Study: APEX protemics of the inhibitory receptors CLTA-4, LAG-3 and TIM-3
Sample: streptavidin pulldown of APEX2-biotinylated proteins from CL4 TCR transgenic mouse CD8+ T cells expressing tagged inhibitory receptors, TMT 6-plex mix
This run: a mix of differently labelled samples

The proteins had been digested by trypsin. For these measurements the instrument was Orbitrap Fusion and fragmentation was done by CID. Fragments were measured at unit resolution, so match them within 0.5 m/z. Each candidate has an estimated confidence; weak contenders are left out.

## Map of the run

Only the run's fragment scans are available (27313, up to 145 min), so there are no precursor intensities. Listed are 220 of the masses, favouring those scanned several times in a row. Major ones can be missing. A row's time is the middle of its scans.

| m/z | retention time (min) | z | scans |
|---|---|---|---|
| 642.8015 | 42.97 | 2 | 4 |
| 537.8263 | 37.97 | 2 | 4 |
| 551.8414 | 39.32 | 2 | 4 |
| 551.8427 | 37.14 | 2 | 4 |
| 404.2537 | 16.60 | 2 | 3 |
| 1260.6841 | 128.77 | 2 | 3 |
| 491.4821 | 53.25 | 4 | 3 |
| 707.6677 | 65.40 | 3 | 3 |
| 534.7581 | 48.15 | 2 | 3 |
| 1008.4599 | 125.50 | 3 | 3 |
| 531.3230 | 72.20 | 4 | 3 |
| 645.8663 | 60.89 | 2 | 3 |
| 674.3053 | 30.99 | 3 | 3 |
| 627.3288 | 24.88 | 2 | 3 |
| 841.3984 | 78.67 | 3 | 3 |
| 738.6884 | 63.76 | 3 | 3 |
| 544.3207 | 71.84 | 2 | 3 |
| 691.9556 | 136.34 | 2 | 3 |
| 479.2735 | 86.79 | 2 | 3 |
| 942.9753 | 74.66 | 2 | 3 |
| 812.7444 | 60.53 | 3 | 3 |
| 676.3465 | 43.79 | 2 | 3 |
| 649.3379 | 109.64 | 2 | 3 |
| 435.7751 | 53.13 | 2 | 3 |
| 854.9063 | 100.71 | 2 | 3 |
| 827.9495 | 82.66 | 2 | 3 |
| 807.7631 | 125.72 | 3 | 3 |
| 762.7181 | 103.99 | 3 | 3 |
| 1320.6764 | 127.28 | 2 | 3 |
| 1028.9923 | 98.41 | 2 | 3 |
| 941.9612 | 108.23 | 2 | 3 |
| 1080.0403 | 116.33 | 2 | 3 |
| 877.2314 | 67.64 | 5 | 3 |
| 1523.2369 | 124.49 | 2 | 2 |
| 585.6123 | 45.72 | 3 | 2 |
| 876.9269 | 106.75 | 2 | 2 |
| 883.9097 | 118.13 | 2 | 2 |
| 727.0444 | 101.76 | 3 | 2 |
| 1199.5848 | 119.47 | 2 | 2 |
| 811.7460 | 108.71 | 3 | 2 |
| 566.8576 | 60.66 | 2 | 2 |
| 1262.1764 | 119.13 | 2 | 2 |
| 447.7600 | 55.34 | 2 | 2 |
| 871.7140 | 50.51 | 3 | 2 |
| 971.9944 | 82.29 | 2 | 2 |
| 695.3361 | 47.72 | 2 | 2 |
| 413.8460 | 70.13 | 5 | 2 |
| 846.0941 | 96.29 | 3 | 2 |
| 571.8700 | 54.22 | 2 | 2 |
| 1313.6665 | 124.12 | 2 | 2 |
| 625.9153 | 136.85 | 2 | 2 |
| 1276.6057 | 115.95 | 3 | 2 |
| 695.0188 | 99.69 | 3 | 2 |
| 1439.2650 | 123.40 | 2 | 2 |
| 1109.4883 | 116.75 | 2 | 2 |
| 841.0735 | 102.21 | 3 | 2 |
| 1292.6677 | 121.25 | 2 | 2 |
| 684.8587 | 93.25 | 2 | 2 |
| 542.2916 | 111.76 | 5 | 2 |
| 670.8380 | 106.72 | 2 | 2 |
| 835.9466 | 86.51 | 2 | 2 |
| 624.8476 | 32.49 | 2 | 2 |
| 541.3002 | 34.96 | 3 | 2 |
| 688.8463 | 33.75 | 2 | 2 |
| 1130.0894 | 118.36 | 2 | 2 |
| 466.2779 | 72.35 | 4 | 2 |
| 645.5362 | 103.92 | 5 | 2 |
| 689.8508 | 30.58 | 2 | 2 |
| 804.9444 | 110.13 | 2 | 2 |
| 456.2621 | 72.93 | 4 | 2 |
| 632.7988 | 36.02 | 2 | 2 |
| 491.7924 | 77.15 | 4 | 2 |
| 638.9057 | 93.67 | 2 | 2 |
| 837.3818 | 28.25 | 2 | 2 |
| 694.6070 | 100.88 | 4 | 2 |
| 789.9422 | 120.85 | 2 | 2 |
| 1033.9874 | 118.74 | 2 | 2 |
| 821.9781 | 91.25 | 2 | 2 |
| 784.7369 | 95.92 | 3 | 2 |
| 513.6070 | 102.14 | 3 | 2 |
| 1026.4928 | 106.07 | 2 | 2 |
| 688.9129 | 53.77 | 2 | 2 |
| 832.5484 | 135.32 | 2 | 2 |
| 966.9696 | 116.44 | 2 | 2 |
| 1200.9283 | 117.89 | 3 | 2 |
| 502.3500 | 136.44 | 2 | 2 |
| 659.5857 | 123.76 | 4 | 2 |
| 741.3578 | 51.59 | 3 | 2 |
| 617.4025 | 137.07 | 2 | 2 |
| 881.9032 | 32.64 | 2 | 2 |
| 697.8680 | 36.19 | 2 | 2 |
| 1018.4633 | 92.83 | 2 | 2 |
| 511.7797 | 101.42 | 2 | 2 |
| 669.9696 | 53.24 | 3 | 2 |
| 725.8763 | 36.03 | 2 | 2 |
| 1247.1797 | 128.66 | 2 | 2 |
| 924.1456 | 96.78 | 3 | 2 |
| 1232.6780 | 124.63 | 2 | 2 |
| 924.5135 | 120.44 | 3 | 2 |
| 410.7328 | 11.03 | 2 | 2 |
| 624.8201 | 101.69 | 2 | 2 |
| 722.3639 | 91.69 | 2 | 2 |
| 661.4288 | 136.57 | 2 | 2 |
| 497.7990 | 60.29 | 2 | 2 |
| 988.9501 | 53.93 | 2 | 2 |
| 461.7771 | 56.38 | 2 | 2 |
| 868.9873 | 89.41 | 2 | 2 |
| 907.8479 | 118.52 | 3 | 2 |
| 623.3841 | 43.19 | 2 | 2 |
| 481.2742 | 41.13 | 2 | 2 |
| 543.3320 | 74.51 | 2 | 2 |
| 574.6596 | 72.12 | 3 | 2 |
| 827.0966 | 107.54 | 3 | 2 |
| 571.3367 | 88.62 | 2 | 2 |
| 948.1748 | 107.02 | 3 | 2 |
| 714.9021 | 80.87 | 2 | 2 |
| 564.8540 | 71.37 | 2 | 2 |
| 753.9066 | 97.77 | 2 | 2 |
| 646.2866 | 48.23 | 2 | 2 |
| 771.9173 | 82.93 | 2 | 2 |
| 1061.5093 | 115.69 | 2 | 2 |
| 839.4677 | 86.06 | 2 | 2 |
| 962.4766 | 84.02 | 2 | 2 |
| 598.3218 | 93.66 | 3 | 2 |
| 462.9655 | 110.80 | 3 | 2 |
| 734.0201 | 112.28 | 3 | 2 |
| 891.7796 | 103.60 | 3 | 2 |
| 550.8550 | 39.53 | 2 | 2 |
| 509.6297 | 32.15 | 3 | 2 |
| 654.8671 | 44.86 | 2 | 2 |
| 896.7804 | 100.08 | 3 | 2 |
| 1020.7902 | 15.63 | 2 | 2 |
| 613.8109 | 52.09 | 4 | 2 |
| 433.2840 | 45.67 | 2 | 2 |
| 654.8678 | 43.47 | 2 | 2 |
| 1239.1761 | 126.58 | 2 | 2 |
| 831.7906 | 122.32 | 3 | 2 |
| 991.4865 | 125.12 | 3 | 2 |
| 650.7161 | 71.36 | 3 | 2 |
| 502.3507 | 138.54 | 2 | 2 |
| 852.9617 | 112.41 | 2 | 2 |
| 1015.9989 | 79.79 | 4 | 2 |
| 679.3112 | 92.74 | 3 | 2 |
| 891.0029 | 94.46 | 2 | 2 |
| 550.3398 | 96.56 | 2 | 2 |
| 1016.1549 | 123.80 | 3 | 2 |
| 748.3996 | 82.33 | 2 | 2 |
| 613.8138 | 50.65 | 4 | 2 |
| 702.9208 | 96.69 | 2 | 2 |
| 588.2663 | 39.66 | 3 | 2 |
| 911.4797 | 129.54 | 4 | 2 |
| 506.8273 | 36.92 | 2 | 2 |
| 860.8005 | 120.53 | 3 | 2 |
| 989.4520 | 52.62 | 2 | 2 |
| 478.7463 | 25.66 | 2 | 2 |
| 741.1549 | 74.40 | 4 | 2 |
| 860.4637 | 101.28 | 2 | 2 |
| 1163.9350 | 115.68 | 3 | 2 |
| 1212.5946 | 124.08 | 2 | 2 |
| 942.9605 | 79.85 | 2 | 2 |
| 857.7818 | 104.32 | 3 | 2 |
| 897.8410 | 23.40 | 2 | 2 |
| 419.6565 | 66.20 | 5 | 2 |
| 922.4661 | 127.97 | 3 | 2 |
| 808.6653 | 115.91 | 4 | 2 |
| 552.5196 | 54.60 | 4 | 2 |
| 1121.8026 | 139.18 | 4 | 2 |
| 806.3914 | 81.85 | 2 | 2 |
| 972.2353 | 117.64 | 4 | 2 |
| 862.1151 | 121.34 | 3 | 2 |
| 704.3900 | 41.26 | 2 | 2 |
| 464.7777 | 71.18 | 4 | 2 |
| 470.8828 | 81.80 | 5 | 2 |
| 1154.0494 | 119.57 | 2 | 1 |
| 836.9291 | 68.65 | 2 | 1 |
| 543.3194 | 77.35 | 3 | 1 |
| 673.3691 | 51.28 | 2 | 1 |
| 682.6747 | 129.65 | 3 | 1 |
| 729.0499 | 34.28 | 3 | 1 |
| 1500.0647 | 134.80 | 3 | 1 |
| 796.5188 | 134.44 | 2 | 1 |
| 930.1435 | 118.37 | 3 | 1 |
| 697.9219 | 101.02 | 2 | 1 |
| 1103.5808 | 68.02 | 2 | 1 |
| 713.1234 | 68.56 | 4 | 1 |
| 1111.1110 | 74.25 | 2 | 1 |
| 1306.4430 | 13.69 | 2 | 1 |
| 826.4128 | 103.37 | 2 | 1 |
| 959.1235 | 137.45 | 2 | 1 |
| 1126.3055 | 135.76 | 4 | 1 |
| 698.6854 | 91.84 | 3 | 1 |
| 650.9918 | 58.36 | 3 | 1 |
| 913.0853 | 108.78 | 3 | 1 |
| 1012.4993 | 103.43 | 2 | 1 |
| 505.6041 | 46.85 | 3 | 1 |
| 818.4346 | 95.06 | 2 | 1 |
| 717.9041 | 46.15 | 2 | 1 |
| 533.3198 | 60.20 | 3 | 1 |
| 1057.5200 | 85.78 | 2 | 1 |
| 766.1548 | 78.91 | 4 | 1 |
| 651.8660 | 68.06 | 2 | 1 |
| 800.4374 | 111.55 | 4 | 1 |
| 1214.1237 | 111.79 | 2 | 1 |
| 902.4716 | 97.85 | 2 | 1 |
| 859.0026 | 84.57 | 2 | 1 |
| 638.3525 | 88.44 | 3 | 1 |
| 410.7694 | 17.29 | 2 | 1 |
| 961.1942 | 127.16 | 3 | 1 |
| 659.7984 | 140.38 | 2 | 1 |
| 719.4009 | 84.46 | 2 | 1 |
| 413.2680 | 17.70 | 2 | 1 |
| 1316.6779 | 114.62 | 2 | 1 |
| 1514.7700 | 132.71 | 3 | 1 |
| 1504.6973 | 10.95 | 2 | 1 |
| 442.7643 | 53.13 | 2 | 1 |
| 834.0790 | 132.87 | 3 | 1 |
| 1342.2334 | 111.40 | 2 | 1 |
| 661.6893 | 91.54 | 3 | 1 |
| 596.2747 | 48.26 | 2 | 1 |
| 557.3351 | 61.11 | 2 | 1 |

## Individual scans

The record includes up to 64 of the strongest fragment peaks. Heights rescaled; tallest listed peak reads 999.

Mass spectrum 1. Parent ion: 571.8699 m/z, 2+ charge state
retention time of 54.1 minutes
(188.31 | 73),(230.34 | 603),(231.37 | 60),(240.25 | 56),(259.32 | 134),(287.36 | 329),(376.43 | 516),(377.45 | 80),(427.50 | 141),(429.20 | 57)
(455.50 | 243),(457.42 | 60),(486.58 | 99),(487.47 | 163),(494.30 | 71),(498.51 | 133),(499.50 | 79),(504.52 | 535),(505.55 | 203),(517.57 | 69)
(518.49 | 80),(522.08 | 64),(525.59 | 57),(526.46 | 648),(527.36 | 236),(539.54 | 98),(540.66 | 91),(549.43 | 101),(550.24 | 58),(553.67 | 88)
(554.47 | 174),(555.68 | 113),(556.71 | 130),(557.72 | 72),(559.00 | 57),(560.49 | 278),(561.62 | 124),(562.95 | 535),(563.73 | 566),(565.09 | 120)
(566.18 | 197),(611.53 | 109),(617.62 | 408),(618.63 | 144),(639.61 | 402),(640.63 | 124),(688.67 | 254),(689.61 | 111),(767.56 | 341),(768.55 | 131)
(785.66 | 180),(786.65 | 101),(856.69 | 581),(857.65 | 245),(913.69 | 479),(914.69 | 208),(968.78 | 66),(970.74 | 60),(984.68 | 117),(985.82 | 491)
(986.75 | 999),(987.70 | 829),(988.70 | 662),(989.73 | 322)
Proposed peptide: (tmt)-GPAAIQK(tmt), 95%
Peak annotations:
y_1 376.43
y_2 504.52
y_3 617.62
y_4 688.67
y_6 856.69
y_6^2+ 429.20
b_1 287.36
b_3 455.50
b_4 526.46
b_5 639.61
b_6 767.56
y_2-H2O 486.58
y_2-NH3 487.47
a_1 259.32
a_3 427.50
a_4 498.51
a_5 611.53
precursor-H2O^2+ 562.95
y_1 isotope 377.45
y_2 isotope 505.55
b_4 isotope 527.36
y_3 isotope 618.63
b_5 isotope 640.63
y_4 isotope 689.61
b_6 isotope 768.55
y_6 isotope 857.65

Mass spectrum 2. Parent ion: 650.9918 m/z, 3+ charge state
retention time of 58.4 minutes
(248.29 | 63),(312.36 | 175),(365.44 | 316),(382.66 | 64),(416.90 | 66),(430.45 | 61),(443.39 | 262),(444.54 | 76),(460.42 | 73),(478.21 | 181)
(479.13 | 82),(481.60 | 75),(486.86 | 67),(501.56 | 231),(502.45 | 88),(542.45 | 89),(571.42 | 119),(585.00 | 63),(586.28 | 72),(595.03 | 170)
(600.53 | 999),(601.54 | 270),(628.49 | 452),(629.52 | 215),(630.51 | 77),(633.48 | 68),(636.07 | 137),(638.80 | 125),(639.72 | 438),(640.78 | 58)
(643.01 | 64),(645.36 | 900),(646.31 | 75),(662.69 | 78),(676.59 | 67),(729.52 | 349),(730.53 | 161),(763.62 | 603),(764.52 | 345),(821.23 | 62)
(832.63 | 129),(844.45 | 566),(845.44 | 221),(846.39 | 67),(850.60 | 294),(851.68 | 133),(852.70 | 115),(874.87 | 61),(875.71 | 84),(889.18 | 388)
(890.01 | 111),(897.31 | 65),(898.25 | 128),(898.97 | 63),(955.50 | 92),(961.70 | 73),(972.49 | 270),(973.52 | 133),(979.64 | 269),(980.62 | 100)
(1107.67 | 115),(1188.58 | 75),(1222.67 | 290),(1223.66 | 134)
Proposed peptide: (tmt)-TVAVYSEQDTGQMHR, 99%
Peak annotations:
y_2 312.36
y_3 443.39
y_4 571.42
y_5 628.49
y_6 729.52
y_6^2+ 365.44
y_7 844.45
y_8 972.49
y_8^2+ 486.86
y_10 1188.58
y_10^2+ 595.03
y_11^2+ 676.59
b_2 430.45
b_3 501.56
b_4 600.53
b_5 763.62
b_6 850.60
b_7 979.64
b_8 1107.67
b_9 1222.67
b_10^2+ 662.69
b_14^2+ 889.18
y_8-NH3 955.50
y_9-H2O^2+ 542.45
b_6-H2O 832.63
b_7-H2O 961.70
b_7-H2O^2+ 481.60
precursor-H2O^3+ 645.36
y_3 isotope 444.54
b_3 isotope 502.45
b_4 isotope 601.54
y_5 isotope 629.52
y_6 isotope 730.53
b_5 isotope 764.52
y_7 isotope 845.44
b_6 isotope 851.68
y_8 isotope 973.52
b_7 isotope 980.62
b_9 isotope 1223.66

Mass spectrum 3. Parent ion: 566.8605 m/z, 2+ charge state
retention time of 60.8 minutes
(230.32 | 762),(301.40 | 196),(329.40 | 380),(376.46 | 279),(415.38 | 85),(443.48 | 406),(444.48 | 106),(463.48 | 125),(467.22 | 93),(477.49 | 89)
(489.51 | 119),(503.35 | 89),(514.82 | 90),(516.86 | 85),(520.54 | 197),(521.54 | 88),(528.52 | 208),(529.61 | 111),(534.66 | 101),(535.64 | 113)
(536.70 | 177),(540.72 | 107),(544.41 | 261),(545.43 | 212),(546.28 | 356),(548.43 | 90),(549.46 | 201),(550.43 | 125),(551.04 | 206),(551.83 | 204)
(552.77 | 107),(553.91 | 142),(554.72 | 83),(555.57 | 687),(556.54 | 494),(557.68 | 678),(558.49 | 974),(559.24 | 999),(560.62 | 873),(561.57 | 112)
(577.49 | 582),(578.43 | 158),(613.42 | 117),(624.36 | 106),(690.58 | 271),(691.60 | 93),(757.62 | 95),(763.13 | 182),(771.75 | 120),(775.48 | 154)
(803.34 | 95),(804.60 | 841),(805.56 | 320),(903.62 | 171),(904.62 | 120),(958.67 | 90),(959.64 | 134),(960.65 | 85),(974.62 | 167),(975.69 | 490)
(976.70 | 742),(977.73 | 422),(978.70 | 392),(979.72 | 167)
Proposed peptide: (tmt)-VNLGGSK(tmt), 99%
Peak annotations:
y_1 376.46
y_2 463.48
y_3 520.54
y_4 577.49
y_5 690.58
y_6 804.60
b_1 329.40
b_2 443.48
b_6 757.62
a_1 301.40
a_2 415.38
a_3 528.52
precursor-H2O^2+ 557.68
b_2 isotope 444.48
y_3 isotope 521.54
y_4 isotope 578.43
y_5 isotope 691.60
y_6 isotope 805.56

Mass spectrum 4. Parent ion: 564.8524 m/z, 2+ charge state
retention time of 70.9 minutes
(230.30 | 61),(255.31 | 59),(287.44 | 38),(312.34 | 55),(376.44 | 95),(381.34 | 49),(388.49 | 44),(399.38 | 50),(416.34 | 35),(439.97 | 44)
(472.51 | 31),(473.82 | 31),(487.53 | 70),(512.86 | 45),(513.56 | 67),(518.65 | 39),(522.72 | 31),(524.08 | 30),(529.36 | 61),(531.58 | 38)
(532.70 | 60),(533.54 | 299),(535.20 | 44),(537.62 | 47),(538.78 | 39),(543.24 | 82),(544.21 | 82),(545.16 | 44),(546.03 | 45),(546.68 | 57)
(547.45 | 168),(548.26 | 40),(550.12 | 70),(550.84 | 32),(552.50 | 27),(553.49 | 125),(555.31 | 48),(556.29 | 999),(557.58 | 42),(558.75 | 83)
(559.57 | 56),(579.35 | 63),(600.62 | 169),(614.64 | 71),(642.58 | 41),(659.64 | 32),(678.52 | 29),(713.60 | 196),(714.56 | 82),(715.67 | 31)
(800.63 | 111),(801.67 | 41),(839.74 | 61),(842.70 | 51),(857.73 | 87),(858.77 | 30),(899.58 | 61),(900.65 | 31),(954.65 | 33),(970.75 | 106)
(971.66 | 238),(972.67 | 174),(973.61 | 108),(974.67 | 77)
Proposed peptide: (tmt)-GTVLLSGPR, 99%
Peak annotations:
y_4 416.34
y_6 642.58
y_8 842.70
b_1 287.44
b_2 388.49
b_3 487.53
b_4 600.62
b_5 713.60
b_6 800.63
b_7 857.73
b_8 954.65
y_2-NH3 255.31
y_3-NH3 312.34
y_4-NH3 399.38
b_7-H2O 839.74
precursor-H2O^2+ 556.29
b_5 isotope 714.56
b_6 isotope 801.67
b_7 isotope 858.77

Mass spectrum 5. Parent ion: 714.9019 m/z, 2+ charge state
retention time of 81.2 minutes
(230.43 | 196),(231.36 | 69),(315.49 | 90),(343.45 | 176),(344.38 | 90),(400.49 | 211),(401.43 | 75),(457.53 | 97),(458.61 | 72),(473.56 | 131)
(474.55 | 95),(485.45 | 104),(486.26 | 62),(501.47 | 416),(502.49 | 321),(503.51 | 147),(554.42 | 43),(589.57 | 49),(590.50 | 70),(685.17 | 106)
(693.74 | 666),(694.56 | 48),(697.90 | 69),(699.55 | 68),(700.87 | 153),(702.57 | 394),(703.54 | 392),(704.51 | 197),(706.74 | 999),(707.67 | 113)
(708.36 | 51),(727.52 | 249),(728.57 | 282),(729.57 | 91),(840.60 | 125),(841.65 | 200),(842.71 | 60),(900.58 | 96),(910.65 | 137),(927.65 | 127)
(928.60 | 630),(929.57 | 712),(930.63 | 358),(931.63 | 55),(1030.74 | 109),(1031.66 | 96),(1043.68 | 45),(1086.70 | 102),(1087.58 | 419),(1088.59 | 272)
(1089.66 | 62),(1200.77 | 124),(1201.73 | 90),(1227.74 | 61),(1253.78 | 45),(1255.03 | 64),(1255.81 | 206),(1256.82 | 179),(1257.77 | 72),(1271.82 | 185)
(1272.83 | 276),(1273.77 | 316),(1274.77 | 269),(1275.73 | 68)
Proposed peptide: (tmt)-LGTPELSPTER, 99%
Peak annotations:
y_5 589.57
y_6 702.57
y_8 928.60
y_10 1086.70
b_1 343.45
b_2 400.49
b_3 501.47
b_5 727.52
b_6 840.60
b_7 927.65
b_10 1255.03
y_4-NH3 485.45
y_8-H2O 910.65
a_1 315.49
a_3 473.56
a_5 699.55
b_2 isotope 401.43

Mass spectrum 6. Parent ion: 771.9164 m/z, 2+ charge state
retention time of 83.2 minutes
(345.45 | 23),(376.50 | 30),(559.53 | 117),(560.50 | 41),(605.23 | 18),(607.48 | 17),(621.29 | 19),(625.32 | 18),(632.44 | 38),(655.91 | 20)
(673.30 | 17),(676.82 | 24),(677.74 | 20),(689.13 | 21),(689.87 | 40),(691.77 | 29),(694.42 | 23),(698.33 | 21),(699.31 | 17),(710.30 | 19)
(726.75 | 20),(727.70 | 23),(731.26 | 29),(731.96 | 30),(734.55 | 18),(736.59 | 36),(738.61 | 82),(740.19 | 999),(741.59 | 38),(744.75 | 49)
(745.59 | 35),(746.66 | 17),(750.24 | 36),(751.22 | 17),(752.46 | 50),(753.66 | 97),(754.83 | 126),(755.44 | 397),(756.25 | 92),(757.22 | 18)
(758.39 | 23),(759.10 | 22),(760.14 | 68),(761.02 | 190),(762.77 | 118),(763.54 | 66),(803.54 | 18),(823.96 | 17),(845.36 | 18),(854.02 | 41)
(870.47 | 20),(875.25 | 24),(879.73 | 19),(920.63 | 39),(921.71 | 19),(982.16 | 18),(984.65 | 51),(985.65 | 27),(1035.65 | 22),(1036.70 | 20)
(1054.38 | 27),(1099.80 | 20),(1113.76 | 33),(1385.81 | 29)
Proposed peptide: (tmt)-DVDNAYM(ox)IK(tmt), 90%
Peak annotations:
y_1 376.50
y_6 984.65
b_1 345.45
b_3 559.53
b_5 744.75
b_5-H2O 726.75
precursor-H2O^2+ 762.77
b_3 isotope 560.50
y_6 isotope 985.65

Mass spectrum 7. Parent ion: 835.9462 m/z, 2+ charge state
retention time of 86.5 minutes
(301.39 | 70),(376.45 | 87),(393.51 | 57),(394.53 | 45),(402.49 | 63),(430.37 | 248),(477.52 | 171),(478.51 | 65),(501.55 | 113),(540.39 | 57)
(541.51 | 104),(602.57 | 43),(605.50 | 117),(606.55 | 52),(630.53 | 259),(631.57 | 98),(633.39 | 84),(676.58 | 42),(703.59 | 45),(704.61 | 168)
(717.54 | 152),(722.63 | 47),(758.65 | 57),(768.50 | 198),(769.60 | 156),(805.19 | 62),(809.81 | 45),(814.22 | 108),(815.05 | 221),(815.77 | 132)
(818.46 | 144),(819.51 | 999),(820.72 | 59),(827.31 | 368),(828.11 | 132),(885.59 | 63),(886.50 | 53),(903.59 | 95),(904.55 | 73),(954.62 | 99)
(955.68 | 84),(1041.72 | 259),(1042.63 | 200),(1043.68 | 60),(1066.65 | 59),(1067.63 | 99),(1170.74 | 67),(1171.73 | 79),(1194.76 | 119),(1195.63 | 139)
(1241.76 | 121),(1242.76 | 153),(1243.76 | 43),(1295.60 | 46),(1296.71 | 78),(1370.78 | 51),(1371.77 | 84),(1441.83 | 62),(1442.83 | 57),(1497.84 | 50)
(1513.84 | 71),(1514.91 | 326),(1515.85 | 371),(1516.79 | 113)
Proposed peptide: (tmt)-AEAESWYQTK(tmt), 99%
Peak annotations:
y_1 376.45
y_2 477.52
y_3 605.50
y_4 768.50
y_5 954.62
y_6 1041.72
y_7 1170.74
y_8 1241.76
y_9 1370.78
b_1 301.39
b_2 430.37
b_3 501.55
b_4 630.53
b_5 717.54
b_6 903.59
b_7 1066.65
b_8 1194.76
b_6-H2O 885.59
a_2 402.49
a_4 602.57
precursor-H2O^2+ 827.31
y_2 isotope 478.51
y_3 isotope 606.55
b_4 isotope 631.57
y_6 isotope 1042.63

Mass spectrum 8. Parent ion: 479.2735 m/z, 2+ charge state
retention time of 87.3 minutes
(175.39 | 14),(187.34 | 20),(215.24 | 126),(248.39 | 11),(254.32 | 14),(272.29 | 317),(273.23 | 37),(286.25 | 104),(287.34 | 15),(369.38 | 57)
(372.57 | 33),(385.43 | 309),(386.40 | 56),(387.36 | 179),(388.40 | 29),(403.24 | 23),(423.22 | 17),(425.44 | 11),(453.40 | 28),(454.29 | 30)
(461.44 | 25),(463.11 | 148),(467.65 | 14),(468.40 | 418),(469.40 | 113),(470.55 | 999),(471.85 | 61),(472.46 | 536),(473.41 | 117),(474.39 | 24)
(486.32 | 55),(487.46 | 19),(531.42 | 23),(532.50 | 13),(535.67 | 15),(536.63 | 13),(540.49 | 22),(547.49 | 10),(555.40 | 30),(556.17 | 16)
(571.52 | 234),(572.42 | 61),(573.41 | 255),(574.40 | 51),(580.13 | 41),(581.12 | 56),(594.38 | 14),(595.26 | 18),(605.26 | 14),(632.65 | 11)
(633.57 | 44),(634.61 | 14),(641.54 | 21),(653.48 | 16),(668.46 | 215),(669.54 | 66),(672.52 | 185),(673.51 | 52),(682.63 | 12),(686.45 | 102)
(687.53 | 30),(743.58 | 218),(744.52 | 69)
Proposed peptide: TIGISVDPR, 98%
Peak annotations:
y_3 387.36
y_4 486.32
y_5 573.41
y_7 743.58
b_2 215.24
b_4 385.43
b_5 472.46
b_6 571.52
y_3-H2O 369.38
y_5-H2O 555.40
b_5-H2O 454.29
y_2 or b_3 272.29
b_7-H2O or y_6-H2O 668.46
y_6 or b_7 686.45
precursor-H2O^2+ 470.55
b_4 isotope 386.40
y_3 isotope 388.40
b_5 isotope 473.41
y_4 isotope 487.46
b_6 isotope 572.42
y_5 isotope 574.40
y_7 isotope 744.52

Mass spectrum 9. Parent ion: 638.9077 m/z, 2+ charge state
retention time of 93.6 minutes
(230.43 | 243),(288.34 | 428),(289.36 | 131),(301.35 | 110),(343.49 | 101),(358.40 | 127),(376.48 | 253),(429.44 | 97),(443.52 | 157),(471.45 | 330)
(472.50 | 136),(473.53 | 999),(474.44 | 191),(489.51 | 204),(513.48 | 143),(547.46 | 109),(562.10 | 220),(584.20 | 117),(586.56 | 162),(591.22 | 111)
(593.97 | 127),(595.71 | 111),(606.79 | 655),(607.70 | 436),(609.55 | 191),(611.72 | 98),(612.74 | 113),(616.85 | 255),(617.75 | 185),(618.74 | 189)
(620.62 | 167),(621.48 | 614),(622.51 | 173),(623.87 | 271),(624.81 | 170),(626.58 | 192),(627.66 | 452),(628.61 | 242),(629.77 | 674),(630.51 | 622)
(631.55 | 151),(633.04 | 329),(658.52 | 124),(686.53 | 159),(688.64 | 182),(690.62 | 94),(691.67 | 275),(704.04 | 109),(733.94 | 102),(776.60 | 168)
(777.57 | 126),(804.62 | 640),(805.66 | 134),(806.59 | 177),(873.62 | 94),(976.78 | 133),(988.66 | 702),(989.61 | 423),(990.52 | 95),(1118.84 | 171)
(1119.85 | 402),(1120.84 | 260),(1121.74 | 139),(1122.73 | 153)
Proposed peptide: (tmt)-AGLYGLPK(tmt), 95%
Peak annotations:
y_1 376.48
y_2 473.53
y_3 586.56
y_5 806.59
y_7 976.78
b_1 301.35
b_2 358.40
b_3 471.45
b_5 691.67
b_6 804.62
y_4-NH3 626.58
a_3 443.52
precursor-H2O^2+ 629.77
b_3 isotope 472.50
y_2 isotope 474.44
b_6 isotope 805.66

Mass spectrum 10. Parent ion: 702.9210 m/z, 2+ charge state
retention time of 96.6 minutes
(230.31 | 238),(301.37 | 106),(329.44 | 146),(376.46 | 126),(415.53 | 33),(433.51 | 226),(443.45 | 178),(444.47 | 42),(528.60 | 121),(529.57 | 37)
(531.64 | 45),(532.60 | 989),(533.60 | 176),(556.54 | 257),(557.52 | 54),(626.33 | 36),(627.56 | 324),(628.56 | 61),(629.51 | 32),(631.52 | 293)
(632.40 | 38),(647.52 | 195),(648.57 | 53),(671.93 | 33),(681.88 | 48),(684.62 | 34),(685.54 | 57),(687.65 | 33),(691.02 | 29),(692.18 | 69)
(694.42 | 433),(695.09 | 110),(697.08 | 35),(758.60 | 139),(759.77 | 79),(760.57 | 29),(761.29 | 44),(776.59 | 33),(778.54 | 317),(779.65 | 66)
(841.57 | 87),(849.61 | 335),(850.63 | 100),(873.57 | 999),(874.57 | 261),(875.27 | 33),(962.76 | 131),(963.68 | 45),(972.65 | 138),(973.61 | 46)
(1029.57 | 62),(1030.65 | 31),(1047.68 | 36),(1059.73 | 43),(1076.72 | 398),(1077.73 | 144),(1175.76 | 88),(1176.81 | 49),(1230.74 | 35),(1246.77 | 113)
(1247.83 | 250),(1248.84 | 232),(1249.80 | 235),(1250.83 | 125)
Proposed peptide: (tmt)-VNLAMDVGK(tmt), 99%
Peak annotations:
y_1 376.46
y_2 433.51
y_3 532.60
y_4 647.52
y_5 778.54
y_6 849.61
y_7 962.76
y_8 1076.72
b_1 329.44
b_2 443.45
b_3 556.54
b_4 627.56
b_5 758.60
b_6 873.57
b_7 972.65
b_8 1029.57
y_8-NH3 1059.73
a_1 301.37
a_3 528.60
b_2 isotope 444.47
y_3 isotope 533.60
b_3 isotope 557.52
b_4 isotope 628.56
y_4 isotope 648.57
b_5 isotope 759.77
y_5 isotope 779.65
y_6 isotope 850.63
b_6 isotope 874.57
y_7 isotope 963.68
b_7 isotope 973.61
b_8 isotope 1030.65
y_8 isotope 1077.73

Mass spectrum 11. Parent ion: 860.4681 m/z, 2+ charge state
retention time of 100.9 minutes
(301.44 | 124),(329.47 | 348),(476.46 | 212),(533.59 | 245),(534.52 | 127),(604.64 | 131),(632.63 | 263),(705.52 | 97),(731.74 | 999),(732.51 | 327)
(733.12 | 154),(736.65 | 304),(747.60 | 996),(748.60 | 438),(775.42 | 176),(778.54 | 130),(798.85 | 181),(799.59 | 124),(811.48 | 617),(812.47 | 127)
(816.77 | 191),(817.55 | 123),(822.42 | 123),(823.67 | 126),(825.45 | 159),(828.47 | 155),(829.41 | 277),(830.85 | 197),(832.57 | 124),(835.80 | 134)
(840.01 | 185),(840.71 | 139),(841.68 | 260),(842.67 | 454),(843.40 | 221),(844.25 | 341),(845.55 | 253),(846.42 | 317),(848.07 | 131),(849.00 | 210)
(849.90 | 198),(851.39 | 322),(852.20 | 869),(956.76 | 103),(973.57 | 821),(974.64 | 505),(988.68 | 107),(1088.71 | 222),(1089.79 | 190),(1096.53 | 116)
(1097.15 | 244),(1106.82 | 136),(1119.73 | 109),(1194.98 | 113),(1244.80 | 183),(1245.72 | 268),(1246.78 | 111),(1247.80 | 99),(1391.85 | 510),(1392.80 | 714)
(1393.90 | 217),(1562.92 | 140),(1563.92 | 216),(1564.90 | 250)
Proposed peptide: (tmt)-VFGVDDGSLQQVAR, 99%
Peak annotations:
y_9 973.57
y_10 1088.71
y_12 1244.80
y_13 1391.85
b_1 329.47
b_2 476.46
b_3 533.59
b_4 632.63
b_5 747.60
b_9 1119.73
y_8-H2O 840.71
y_8-NH3 841.68
b_8-H2O 988.68
a_1 301.44
a_4 604.64
precursor-H2O^2+ 851.39
b_5 isotope 748.60
y_9 isotope 974.64
y_10 isotope 1089.79

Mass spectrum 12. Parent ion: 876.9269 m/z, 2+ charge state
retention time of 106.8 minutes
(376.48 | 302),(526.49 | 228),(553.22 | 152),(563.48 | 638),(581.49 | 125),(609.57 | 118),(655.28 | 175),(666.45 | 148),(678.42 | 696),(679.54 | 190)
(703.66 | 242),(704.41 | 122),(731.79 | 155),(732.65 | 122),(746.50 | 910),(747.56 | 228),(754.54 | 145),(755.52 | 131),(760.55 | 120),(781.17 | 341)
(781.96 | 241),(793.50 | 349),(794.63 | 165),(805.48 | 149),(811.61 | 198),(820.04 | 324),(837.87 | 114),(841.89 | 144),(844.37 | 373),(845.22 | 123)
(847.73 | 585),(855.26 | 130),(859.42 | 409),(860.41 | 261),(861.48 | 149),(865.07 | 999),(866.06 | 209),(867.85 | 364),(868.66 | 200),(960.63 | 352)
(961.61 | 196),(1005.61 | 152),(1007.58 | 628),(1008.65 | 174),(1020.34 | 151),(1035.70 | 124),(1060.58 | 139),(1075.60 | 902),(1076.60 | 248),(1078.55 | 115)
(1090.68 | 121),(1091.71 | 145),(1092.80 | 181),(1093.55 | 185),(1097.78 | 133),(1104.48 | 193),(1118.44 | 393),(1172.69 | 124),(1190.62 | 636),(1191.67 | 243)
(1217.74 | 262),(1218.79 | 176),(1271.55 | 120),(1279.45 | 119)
Proposed peptide: (tmt)-AFDN(deam)DVDALC(cam)NLR, 99%
Peak annotations:
y_6 746.50
y_7 861.48
y_8 960.63
y_9 1075.60
y_10 1190.62
b_3 563.48
b_4 678.42
b_5 793.50
b_7 1007.58
b_8 1078.55
b_8-H2O 1060.58
precursor-H2O^2+ 867.85
b_4 isotope 679.54
y_6 isotope 747.56
b_5 isotope 794.63
y_8 isotope 961.61
b_7 isotope 1008.65
y_9 isotope 1076.60

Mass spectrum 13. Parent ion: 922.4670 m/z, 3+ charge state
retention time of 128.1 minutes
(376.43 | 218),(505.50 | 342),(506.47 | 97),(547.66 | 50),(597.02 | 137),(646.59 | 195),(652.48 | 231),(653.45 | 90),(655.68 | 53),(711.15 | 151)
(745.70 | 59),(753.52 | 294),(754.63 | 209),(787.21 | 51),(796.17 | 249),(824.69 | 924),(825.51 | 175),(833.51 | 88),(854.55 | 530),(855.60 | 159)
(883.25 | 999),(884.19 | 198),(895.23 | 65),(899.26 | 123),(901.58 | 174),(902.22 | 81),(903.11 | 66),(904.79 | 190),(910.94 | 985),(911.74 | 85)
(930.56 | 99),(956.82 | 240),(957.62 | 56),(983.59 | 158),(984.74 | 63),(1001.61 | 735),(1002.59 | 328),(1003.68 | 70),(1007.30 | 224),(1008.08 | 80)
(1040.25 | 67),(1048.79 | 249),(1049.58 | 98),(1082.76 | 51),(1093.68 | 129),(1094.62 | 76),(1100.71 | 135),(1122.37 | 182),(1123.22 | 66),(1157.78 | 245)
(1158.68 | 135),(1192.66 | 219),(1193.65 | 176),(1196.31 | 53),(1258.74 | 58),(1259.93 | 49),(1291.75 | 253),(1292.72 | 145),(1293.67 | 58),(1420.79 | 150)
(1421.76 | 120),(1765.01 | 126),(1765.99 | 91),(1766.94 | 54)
Proposed peptide: (tmt)-WGEAGAEYVVESTGVFTTM(ox)EK(tmt), 99%
Peak annotations:
y_1 376.43
y_2 505.50
y_3 652.48
y_4 753.52
y_5 854.55
y_6 1001.61
y_7 1100.71
y_8 1157.78
y_9 1258.74
b_7 930.56
b_8 1093.68
b_9 1192.66
b_9^2+ 597.02
b_10 1291.75
b_10^2+ 646.59
b_11 1420.79
b_11^2+ 711.15
b_14^2+ 833.51
b_15 1765.01
b_15^2+ 883.25
b_16^2+ 956.82
b_17^2+ 1007.30
b_12-H2O^2+ 745.70
b_13-H2O^2+ 796.17
b_14-H2O^2+ 824.69
b_18-H2O^2+ 1048.79
b_19-H2O^2+ 1122.37
y_2 isotope 506.47
y_3 isotope 653.45
y_5 isotope 855.60
y_6 isotope 1002.59
b_8 isotope 1094.62
y_8 isotope 1158.68
b_9 isotope 1193.65
y_9 isotope 1259.93
b_10 isotope 1292.72
b_11 isotope 1421.76
b_15 isotope 1765.99

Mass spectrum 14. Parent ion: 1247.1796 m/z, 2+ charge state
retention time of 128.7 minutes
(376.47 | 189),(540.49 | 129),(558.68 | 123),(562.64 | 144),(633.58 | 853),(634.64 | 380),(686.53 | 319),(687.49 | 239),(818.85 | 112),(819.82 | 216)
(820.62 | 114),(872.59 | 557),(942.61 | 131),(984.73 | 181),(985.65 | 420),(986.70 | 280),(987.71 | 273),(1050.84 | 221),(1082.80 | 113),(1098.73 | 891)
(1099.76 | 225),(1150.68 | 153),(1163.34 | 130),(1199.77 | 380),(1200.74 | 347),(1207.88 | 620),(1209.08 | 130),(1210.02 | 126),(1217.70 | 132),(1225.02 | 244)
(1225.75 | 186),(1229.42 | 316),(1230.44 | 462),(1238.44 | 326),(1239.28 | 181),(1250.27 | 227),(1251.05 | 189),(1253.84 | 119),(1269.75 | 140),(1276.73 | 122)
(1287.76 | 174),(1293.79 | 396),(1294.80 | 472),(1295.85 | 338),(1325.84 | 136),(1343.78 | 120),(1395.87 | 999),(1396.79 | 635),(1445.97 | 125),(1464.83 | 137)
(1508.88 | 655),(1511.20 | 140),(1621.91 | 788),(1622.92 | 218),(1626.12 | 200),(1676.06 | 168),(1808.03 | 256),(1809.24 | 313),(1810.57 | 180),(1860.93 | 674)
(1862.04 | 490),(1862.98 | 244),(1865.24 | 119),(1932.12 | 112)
Proposed peptide: (tmt)-INTQWLLTSGTTEAN(deam)AWK(tmt), 95%
Peak annotations:
y_1 376.47
y_2 562.64
y_3 633.58
y_8 1150.68
y_9 1207.88
y_10 1294.80
y_11 1395.87
y_12 1508.88
y_13 1621.91
y_14 1808.03
b_4 686.53
b_5 872.59
b_6 985.65
b_7 1098.73
b_8 1199.77
b_10 1343.78
b_15 1860.93
b_16 1932.12
y_10-H2O 1276.73
b_3-H2O 540.49
b_9-NH3 1269.75
b_10-H2O 1325.84
precursor-H2O^2+ 1238.44
y_3 isotope 634.64
b_6 isotope 986.70
b_7 isotope 1099.76
b_8 isotope 1200.74
y_10 isotope 1295.85
y_11 isotope 1396.79
y_13 isotope 1622.92
b_15 isotope 1862.04

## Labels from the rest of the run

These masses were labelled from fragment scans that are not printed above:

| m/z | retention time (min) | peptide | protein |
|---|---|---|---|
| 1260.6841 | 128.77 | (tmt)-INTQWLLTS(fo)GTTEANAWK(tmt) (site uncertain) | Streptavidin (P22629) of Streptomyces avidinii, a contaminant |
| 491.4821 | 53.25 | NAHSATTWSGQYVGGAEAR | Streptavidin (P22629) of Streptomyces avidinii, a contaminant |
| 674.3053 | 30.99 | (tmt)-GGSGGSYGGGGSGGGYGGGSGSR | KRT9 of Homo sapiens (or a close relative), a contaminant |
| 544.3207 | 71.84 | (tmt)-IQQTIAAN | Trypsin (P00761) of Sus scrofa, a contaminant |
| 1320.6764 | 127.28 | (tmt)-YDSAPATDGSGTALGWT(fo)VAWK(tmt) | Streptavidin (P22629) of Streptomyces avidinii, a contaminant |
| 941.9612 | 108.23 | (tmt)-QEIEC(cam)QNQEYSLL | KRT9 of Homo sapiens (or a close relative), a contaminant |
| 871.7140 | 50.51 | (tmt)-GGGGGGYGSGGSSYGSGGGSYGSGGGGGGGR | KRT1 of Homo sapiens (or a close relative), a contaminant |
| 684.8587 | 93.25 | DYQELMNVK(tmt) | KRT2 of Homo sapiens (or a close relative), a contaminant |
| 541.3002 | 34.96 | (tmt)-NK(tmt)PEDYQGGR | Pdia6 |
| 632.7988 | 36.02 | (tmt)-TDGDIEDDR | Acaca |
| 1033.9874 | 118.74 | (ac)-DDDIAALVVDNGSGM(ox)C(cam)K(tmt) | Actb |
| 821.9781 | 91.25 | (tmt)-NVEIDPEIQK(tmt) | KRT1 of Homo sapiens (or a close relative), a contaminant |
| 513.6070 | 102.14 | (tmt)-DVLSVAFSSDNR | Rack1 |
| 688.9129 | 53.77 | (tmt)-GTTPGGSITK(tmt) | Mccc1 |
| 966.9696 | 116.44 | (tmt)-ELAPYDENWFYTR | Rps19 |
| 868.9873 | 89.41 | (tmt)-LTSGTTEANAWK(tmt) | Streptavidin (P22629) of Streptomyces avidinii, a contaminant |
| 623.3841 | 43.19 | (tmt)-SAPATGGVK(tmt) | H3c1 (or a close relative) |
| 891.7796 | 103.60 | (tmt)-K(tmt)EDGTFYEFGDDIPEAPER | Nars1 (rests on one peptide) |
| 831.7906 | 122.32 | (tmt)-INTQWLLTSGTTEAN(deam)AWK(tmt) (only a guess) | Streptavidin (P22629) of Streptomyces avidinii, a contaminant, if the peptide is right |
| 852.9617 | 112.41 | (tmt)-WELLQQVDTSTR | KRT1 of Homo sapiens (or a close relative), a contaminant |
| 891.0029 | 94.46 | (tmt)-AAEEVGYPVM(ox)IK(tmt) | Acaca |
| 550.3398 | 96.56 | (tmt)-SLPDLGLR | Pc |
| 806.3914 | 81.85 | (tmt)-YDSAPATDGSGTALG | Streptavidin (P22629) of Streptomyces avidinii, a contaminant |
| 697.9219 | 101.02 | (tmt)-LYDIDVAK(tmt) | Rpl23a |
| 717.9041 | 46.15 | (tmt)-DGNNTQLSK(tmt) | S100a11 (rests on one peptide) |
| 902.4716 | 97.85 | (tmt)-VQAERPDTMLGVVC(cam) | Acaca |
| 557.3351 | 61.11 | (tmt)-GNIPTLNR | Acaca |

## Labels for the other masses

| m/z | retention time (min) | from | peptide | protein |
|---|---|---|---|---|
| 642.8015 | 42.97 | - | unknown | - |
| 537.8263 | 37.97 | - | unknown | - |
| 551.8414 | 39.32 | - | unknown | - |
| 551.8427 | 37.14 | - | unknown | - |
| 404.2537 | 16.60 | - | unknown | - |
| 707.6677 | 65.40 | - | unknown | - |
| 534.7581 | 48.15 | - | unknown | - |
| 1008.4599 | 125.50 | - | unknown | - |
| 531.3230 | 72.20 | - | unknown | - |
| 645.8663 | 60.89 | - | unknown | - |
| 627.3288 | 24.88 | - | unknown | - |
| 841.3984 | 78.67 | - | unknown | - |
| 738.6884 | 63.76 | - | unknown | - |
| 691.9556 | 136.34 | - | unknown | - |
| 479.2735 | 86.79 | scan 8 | TIGISVDPR | Rpl13 |
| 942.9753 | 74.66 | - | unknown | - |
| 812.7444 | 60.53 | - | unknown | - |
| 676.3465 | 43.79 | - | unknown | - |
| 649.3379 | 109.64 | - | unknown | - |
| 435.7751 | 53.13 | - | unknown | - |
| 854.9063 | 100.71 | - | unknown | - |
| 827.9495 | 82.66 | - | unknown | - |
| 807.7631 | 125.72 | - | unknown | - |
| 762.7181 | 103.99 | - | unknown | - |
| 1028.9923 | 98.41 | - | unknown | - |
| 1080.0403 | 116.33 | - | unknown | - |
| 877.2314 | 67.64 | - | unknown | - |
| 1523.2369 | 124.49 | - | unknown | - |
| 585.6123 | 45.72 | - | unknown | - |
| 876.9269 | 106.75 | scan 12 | (tmt)-AFDN(deam)DVDALC(cam)NLR | Pccb |
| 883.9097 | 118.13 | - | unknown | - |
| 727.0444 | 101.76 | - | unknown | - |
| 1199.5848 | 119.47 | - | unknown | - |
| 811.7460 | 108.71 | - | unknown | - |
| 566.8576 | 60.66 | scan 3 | (tmt)-VNLGGSK(tmt) | KRT1 of Homo sapiens (or a close relative), a contaminant |
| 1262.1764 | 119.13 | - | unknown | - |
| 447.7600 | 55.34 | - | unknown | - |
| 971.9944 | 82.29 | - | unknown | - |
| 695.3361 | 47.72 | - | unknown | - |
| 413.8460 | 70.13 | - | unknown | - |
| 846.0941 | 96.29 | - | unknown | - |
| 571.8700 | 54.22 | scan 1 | (tmt)-GPAAIQK(tmt) | KRT9 of Homo sapiens (or a close relative), a contaminant |
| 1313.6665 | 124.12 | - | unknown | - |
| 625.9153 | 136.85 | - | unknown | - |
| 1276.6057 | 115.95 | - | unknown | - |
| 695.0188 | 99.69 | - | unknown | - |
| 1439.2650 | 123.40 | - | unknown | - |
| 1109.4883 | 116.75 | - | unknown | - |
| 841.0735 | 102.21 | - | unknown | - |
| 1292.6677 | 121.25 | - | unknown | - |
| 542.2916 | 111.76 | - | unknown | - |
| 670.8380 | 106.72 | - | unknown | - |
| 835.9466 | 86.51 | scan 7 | (tmt)-AEAESWYQTK(tmt) | KRT6A of Homo sapiens (or a close relative), a contaminant |
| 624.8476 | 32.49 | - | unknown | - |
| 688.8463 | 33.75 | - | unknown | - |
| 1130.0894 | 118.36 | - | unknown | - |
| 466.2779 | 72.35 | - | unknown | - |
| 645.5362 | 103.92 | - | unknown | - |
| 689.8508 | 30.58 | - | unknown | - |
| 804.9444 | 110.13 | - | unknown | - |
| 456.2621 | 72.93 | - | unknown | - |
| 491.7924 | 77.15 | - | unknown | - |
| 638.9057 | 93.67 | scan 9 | (tmt)-AGLYGLPK(tmt) | Fasn |
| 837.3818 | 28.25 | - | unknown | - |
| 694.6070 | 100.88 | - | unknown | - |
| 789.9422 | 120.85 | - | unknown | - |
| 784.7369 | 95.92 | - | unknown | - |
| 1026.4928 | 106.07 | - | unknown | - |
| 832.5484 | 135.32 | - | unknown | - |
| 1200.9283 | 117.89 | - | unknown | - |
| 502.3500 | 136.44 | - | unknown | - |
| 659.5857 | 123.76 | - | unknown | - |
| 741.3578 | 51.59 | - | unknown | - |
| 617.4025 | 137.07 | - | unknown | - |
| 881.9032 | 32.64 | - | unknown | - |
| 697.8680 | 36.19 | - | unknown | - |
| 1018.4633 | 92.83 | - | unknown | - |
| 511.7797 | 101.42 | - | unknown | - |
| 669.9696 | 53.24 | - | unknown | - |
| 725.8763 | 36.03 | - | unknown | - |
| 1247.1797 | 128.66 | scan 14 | (tmt)-INTQWLLTSGTTEAN(deam)AWK(tmt) | Streptavidin (P22629) of Streptomyces avidinii, a contaminant |
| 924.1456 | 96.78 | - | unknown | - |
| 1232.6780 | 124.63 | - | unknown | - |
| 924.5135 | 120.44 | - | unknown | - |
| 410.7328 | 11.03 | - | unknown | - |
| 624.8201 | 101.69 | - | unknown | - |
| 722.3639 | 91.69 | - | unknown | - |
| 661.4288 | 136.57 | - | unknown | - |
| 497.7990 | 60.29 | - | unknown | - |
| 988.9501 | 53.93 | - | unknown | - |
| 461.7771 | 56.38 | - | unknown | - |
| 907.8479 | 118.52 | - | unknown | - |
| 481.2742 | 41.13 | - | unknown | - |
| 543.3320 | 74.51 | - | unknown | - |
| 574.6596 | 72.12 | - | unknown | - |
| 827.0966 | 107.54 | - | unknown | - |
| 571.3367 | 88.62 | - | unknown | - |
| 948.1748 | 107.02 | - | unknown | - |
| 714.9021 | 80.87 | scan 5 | (tmt)-LGTPELSPTER | Acaca |
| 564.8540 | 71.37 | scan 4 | (tmt)-GTVLLSGPR | Rpl18 |
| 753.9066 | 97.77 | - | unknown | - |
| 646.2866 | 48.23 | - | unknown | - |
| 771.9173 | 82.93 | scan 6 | (tmt)-DVDNAYM(ox)IK(tmt) | KRT2 of Homo sapiens (or a close relative), a contaminant |
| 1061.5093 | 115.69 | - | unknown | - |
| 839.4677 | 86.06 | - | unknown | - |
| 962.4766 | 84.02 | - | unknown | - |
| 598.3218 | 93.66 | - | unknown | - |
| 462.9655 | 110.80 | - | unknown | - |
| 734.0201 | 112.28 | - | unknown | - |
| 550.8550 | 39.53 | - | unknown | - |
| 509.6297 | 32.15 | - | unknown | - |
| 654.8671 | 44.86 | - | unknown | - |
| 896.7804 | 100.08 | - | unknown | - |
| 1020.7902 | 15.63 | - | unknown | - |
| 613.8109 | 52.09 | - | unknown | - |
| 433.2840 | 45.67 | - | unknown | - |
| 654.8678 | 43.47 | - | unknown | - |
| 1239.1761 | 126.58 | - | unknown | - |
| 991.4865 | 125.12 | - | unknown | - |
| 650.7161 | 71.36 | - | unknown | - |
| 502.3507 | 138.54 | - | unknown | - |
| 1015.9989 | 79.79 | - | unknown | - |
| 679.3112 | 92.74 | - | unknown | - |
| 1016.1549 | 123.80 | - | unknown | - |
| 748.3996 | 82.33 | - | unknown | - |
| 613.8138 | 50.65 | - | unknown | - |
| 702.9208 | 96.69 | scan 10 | (tmt)-VNLAMDVGK(tmt) | Pkm |
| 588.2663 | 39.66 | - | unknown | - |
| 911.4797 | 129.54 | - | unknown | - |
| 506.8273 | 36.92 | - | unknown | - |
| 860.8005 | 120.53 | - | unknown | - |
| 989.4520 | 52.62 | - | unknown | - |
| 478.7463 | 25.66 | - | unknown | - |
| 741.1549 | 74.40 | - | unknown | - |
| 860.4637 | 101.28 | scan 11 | (tmt)-VFGVDDGSLQQVAR | a variant or close relative of Igtp |
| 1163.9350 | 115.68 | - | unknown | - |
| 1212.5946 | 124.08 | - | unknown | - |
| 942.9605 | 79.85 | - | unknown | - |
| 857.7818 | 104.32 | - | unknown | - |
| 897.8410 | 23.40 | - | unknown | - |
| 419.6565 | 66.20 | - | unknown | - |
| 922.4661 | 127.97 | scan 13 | (tmt)-WGEAGAEYVVESTGVFTTM(ox)EK(tmt) | Gapdh |
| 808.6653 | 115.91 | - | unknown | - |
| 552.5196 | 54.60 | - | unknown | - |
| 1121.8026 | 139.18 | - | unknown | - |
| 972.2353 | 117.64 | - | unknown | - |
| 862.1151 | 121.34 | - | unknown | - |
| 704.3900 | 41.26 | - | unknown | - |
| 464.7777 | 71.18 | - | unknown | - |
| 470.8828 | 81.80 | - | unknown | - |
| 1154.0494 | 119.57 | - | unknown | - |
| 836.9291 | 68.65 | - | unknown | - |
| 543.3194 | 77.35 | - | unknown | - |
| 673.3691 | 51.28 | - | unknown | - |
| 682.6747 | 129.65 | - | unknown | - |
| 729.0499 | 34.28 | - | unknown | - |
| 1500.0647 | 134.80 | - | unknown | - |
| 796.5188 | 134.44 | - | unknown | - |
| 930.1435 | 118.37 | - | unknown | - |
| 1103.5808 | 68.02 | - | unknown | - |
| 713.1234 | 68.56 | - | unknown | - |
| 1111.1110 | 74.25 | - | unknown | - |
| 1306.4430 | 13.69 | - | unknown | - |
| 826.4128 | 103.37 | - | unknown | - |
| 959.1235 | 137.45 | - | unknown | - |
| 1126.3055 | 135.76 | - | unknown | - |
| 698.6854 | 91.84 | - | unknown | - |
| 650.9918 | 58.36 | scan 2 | (tmt)-TVAVYSEQDTGQMHR | Pc |
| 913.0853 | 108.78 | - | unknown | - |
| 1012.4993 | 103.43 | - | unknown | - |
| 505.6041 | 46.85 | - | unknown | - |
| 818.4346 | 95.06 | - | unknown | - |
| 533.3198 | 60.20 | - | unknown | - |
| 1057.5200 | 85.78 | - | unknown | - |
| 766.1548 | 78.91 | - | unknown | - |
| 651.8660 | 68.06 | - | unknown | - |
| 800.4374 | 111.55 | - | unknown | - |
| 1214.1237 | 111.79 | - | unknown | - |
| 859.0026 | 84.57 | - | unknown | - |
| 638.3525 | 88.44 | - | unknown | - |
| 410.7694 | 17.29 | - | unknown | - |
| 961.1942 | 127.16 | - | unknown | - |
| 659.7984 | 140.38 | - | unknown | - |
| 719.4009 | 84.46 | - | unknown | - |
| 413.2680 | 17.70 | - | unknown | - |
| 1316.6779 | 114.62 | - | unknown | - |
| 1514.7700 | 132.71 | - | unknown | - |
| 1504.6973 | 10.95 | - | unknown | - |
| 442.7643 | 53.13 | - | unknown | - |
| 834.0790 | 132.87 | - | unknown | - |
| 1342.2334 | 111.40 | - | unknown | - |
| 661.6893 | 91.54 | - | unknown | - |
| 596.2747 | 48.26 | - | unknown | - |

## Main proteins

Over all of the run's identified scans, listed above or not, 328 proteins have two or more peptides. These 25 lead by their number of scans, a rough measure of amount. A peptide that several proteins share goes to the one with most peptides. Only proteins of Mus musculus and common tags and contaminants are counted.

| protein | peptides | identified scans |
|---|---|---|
| Streptavidin (P22629, Streptomyces avidinii), a common contaminant | 65 | 733 |
| Acetyl-CoA carboxylase 1 (Acaca, Q5SWU9) | 147 | 306 |
| Keratin, type II cytoskeletal 1 (KRT1, P04264, Homo sapiens), a common contaminant | 57 | 139 |
| Keratin, type I cytoskeletal 9 (KRT9, P35527, Homo sapiens), a common contaminant | 43 | 99 |
| Trypsin (P00761, Sus scrofa), a common contaminant | 35 | 95 |
| Keratin, type I cytoskeletal 10 (KRT10, P13645, Homo sapiens), a common contaminant | 38 | 88 |
| Pyruvate carboxylase, mitochondrial (Pc, Q05920) | 53 | 81 |
| Keratin, type II cytoskeletal 2 epidermal (KRT2, P35908, Homo sapiens), a common contaminant | 40 | 76 |
| Propionyl-CoA carboxylase alpha chain, mitochondrial (Pcca, Q91ZA3) | 45 | 69 |
| Actin, cytoplasmic 1 (Actb, P60710) | 26 | 69 |
| Myosin-9 (Myh9, Q8VDD5) | 49 | 55 |
| Methylcrotonoyl-CoA carboxylase subunit alpha, mitochondrial (Mccc1, Q99MR8) | 33 | 55 |
| Glyceraldehyde-3-phosphate dehydrogenase (Gapdh, P16858) | 24 | 44 |
| Keratin, type I cytoskeletal 16 (KRT16, P08779, Homo sapiens), a common contaminant | 27 | 40 |
| Heat shock cognate 71 kDa protein (Hspa8, P63017) | 28 | 38 |
| Pyruvate kinase PKM (Pkm, P52480) | 26 | 37 |
| Keratin, type II cytoskeletal 6A (KRT6A, P02538, Homo sapiens), a common contaminant | 24 | 34 |
| Albumin (ALB, P02769, Bos taurus), a common contaminant | 29 | 30 |
| Heat shock protein HSP 90-alpha (Hsp90aa1, P07901) | 20 | 29 |
| Elongation factor 1-alpha 1 (Eef1a1, P10126) | 17 | 29 |
| Alpha-enolase (Eno1, P17182) | 18 | 27 |
| Tubulin beta-5 chain (Tubb5, P99024) | 17 | 27 |
| Tubulin alpha-1B chain (Tuba1b, P05213) (or a close relative) | 19 | 26 |
| Keratin, type I cytoskeletal 14 (KRT14, P02533, Homo sapiens), a common contaminant | 13 | 26 |
| Phosphoglycerate kinase 1 (Pgk1, P09411) | 21 | 25 |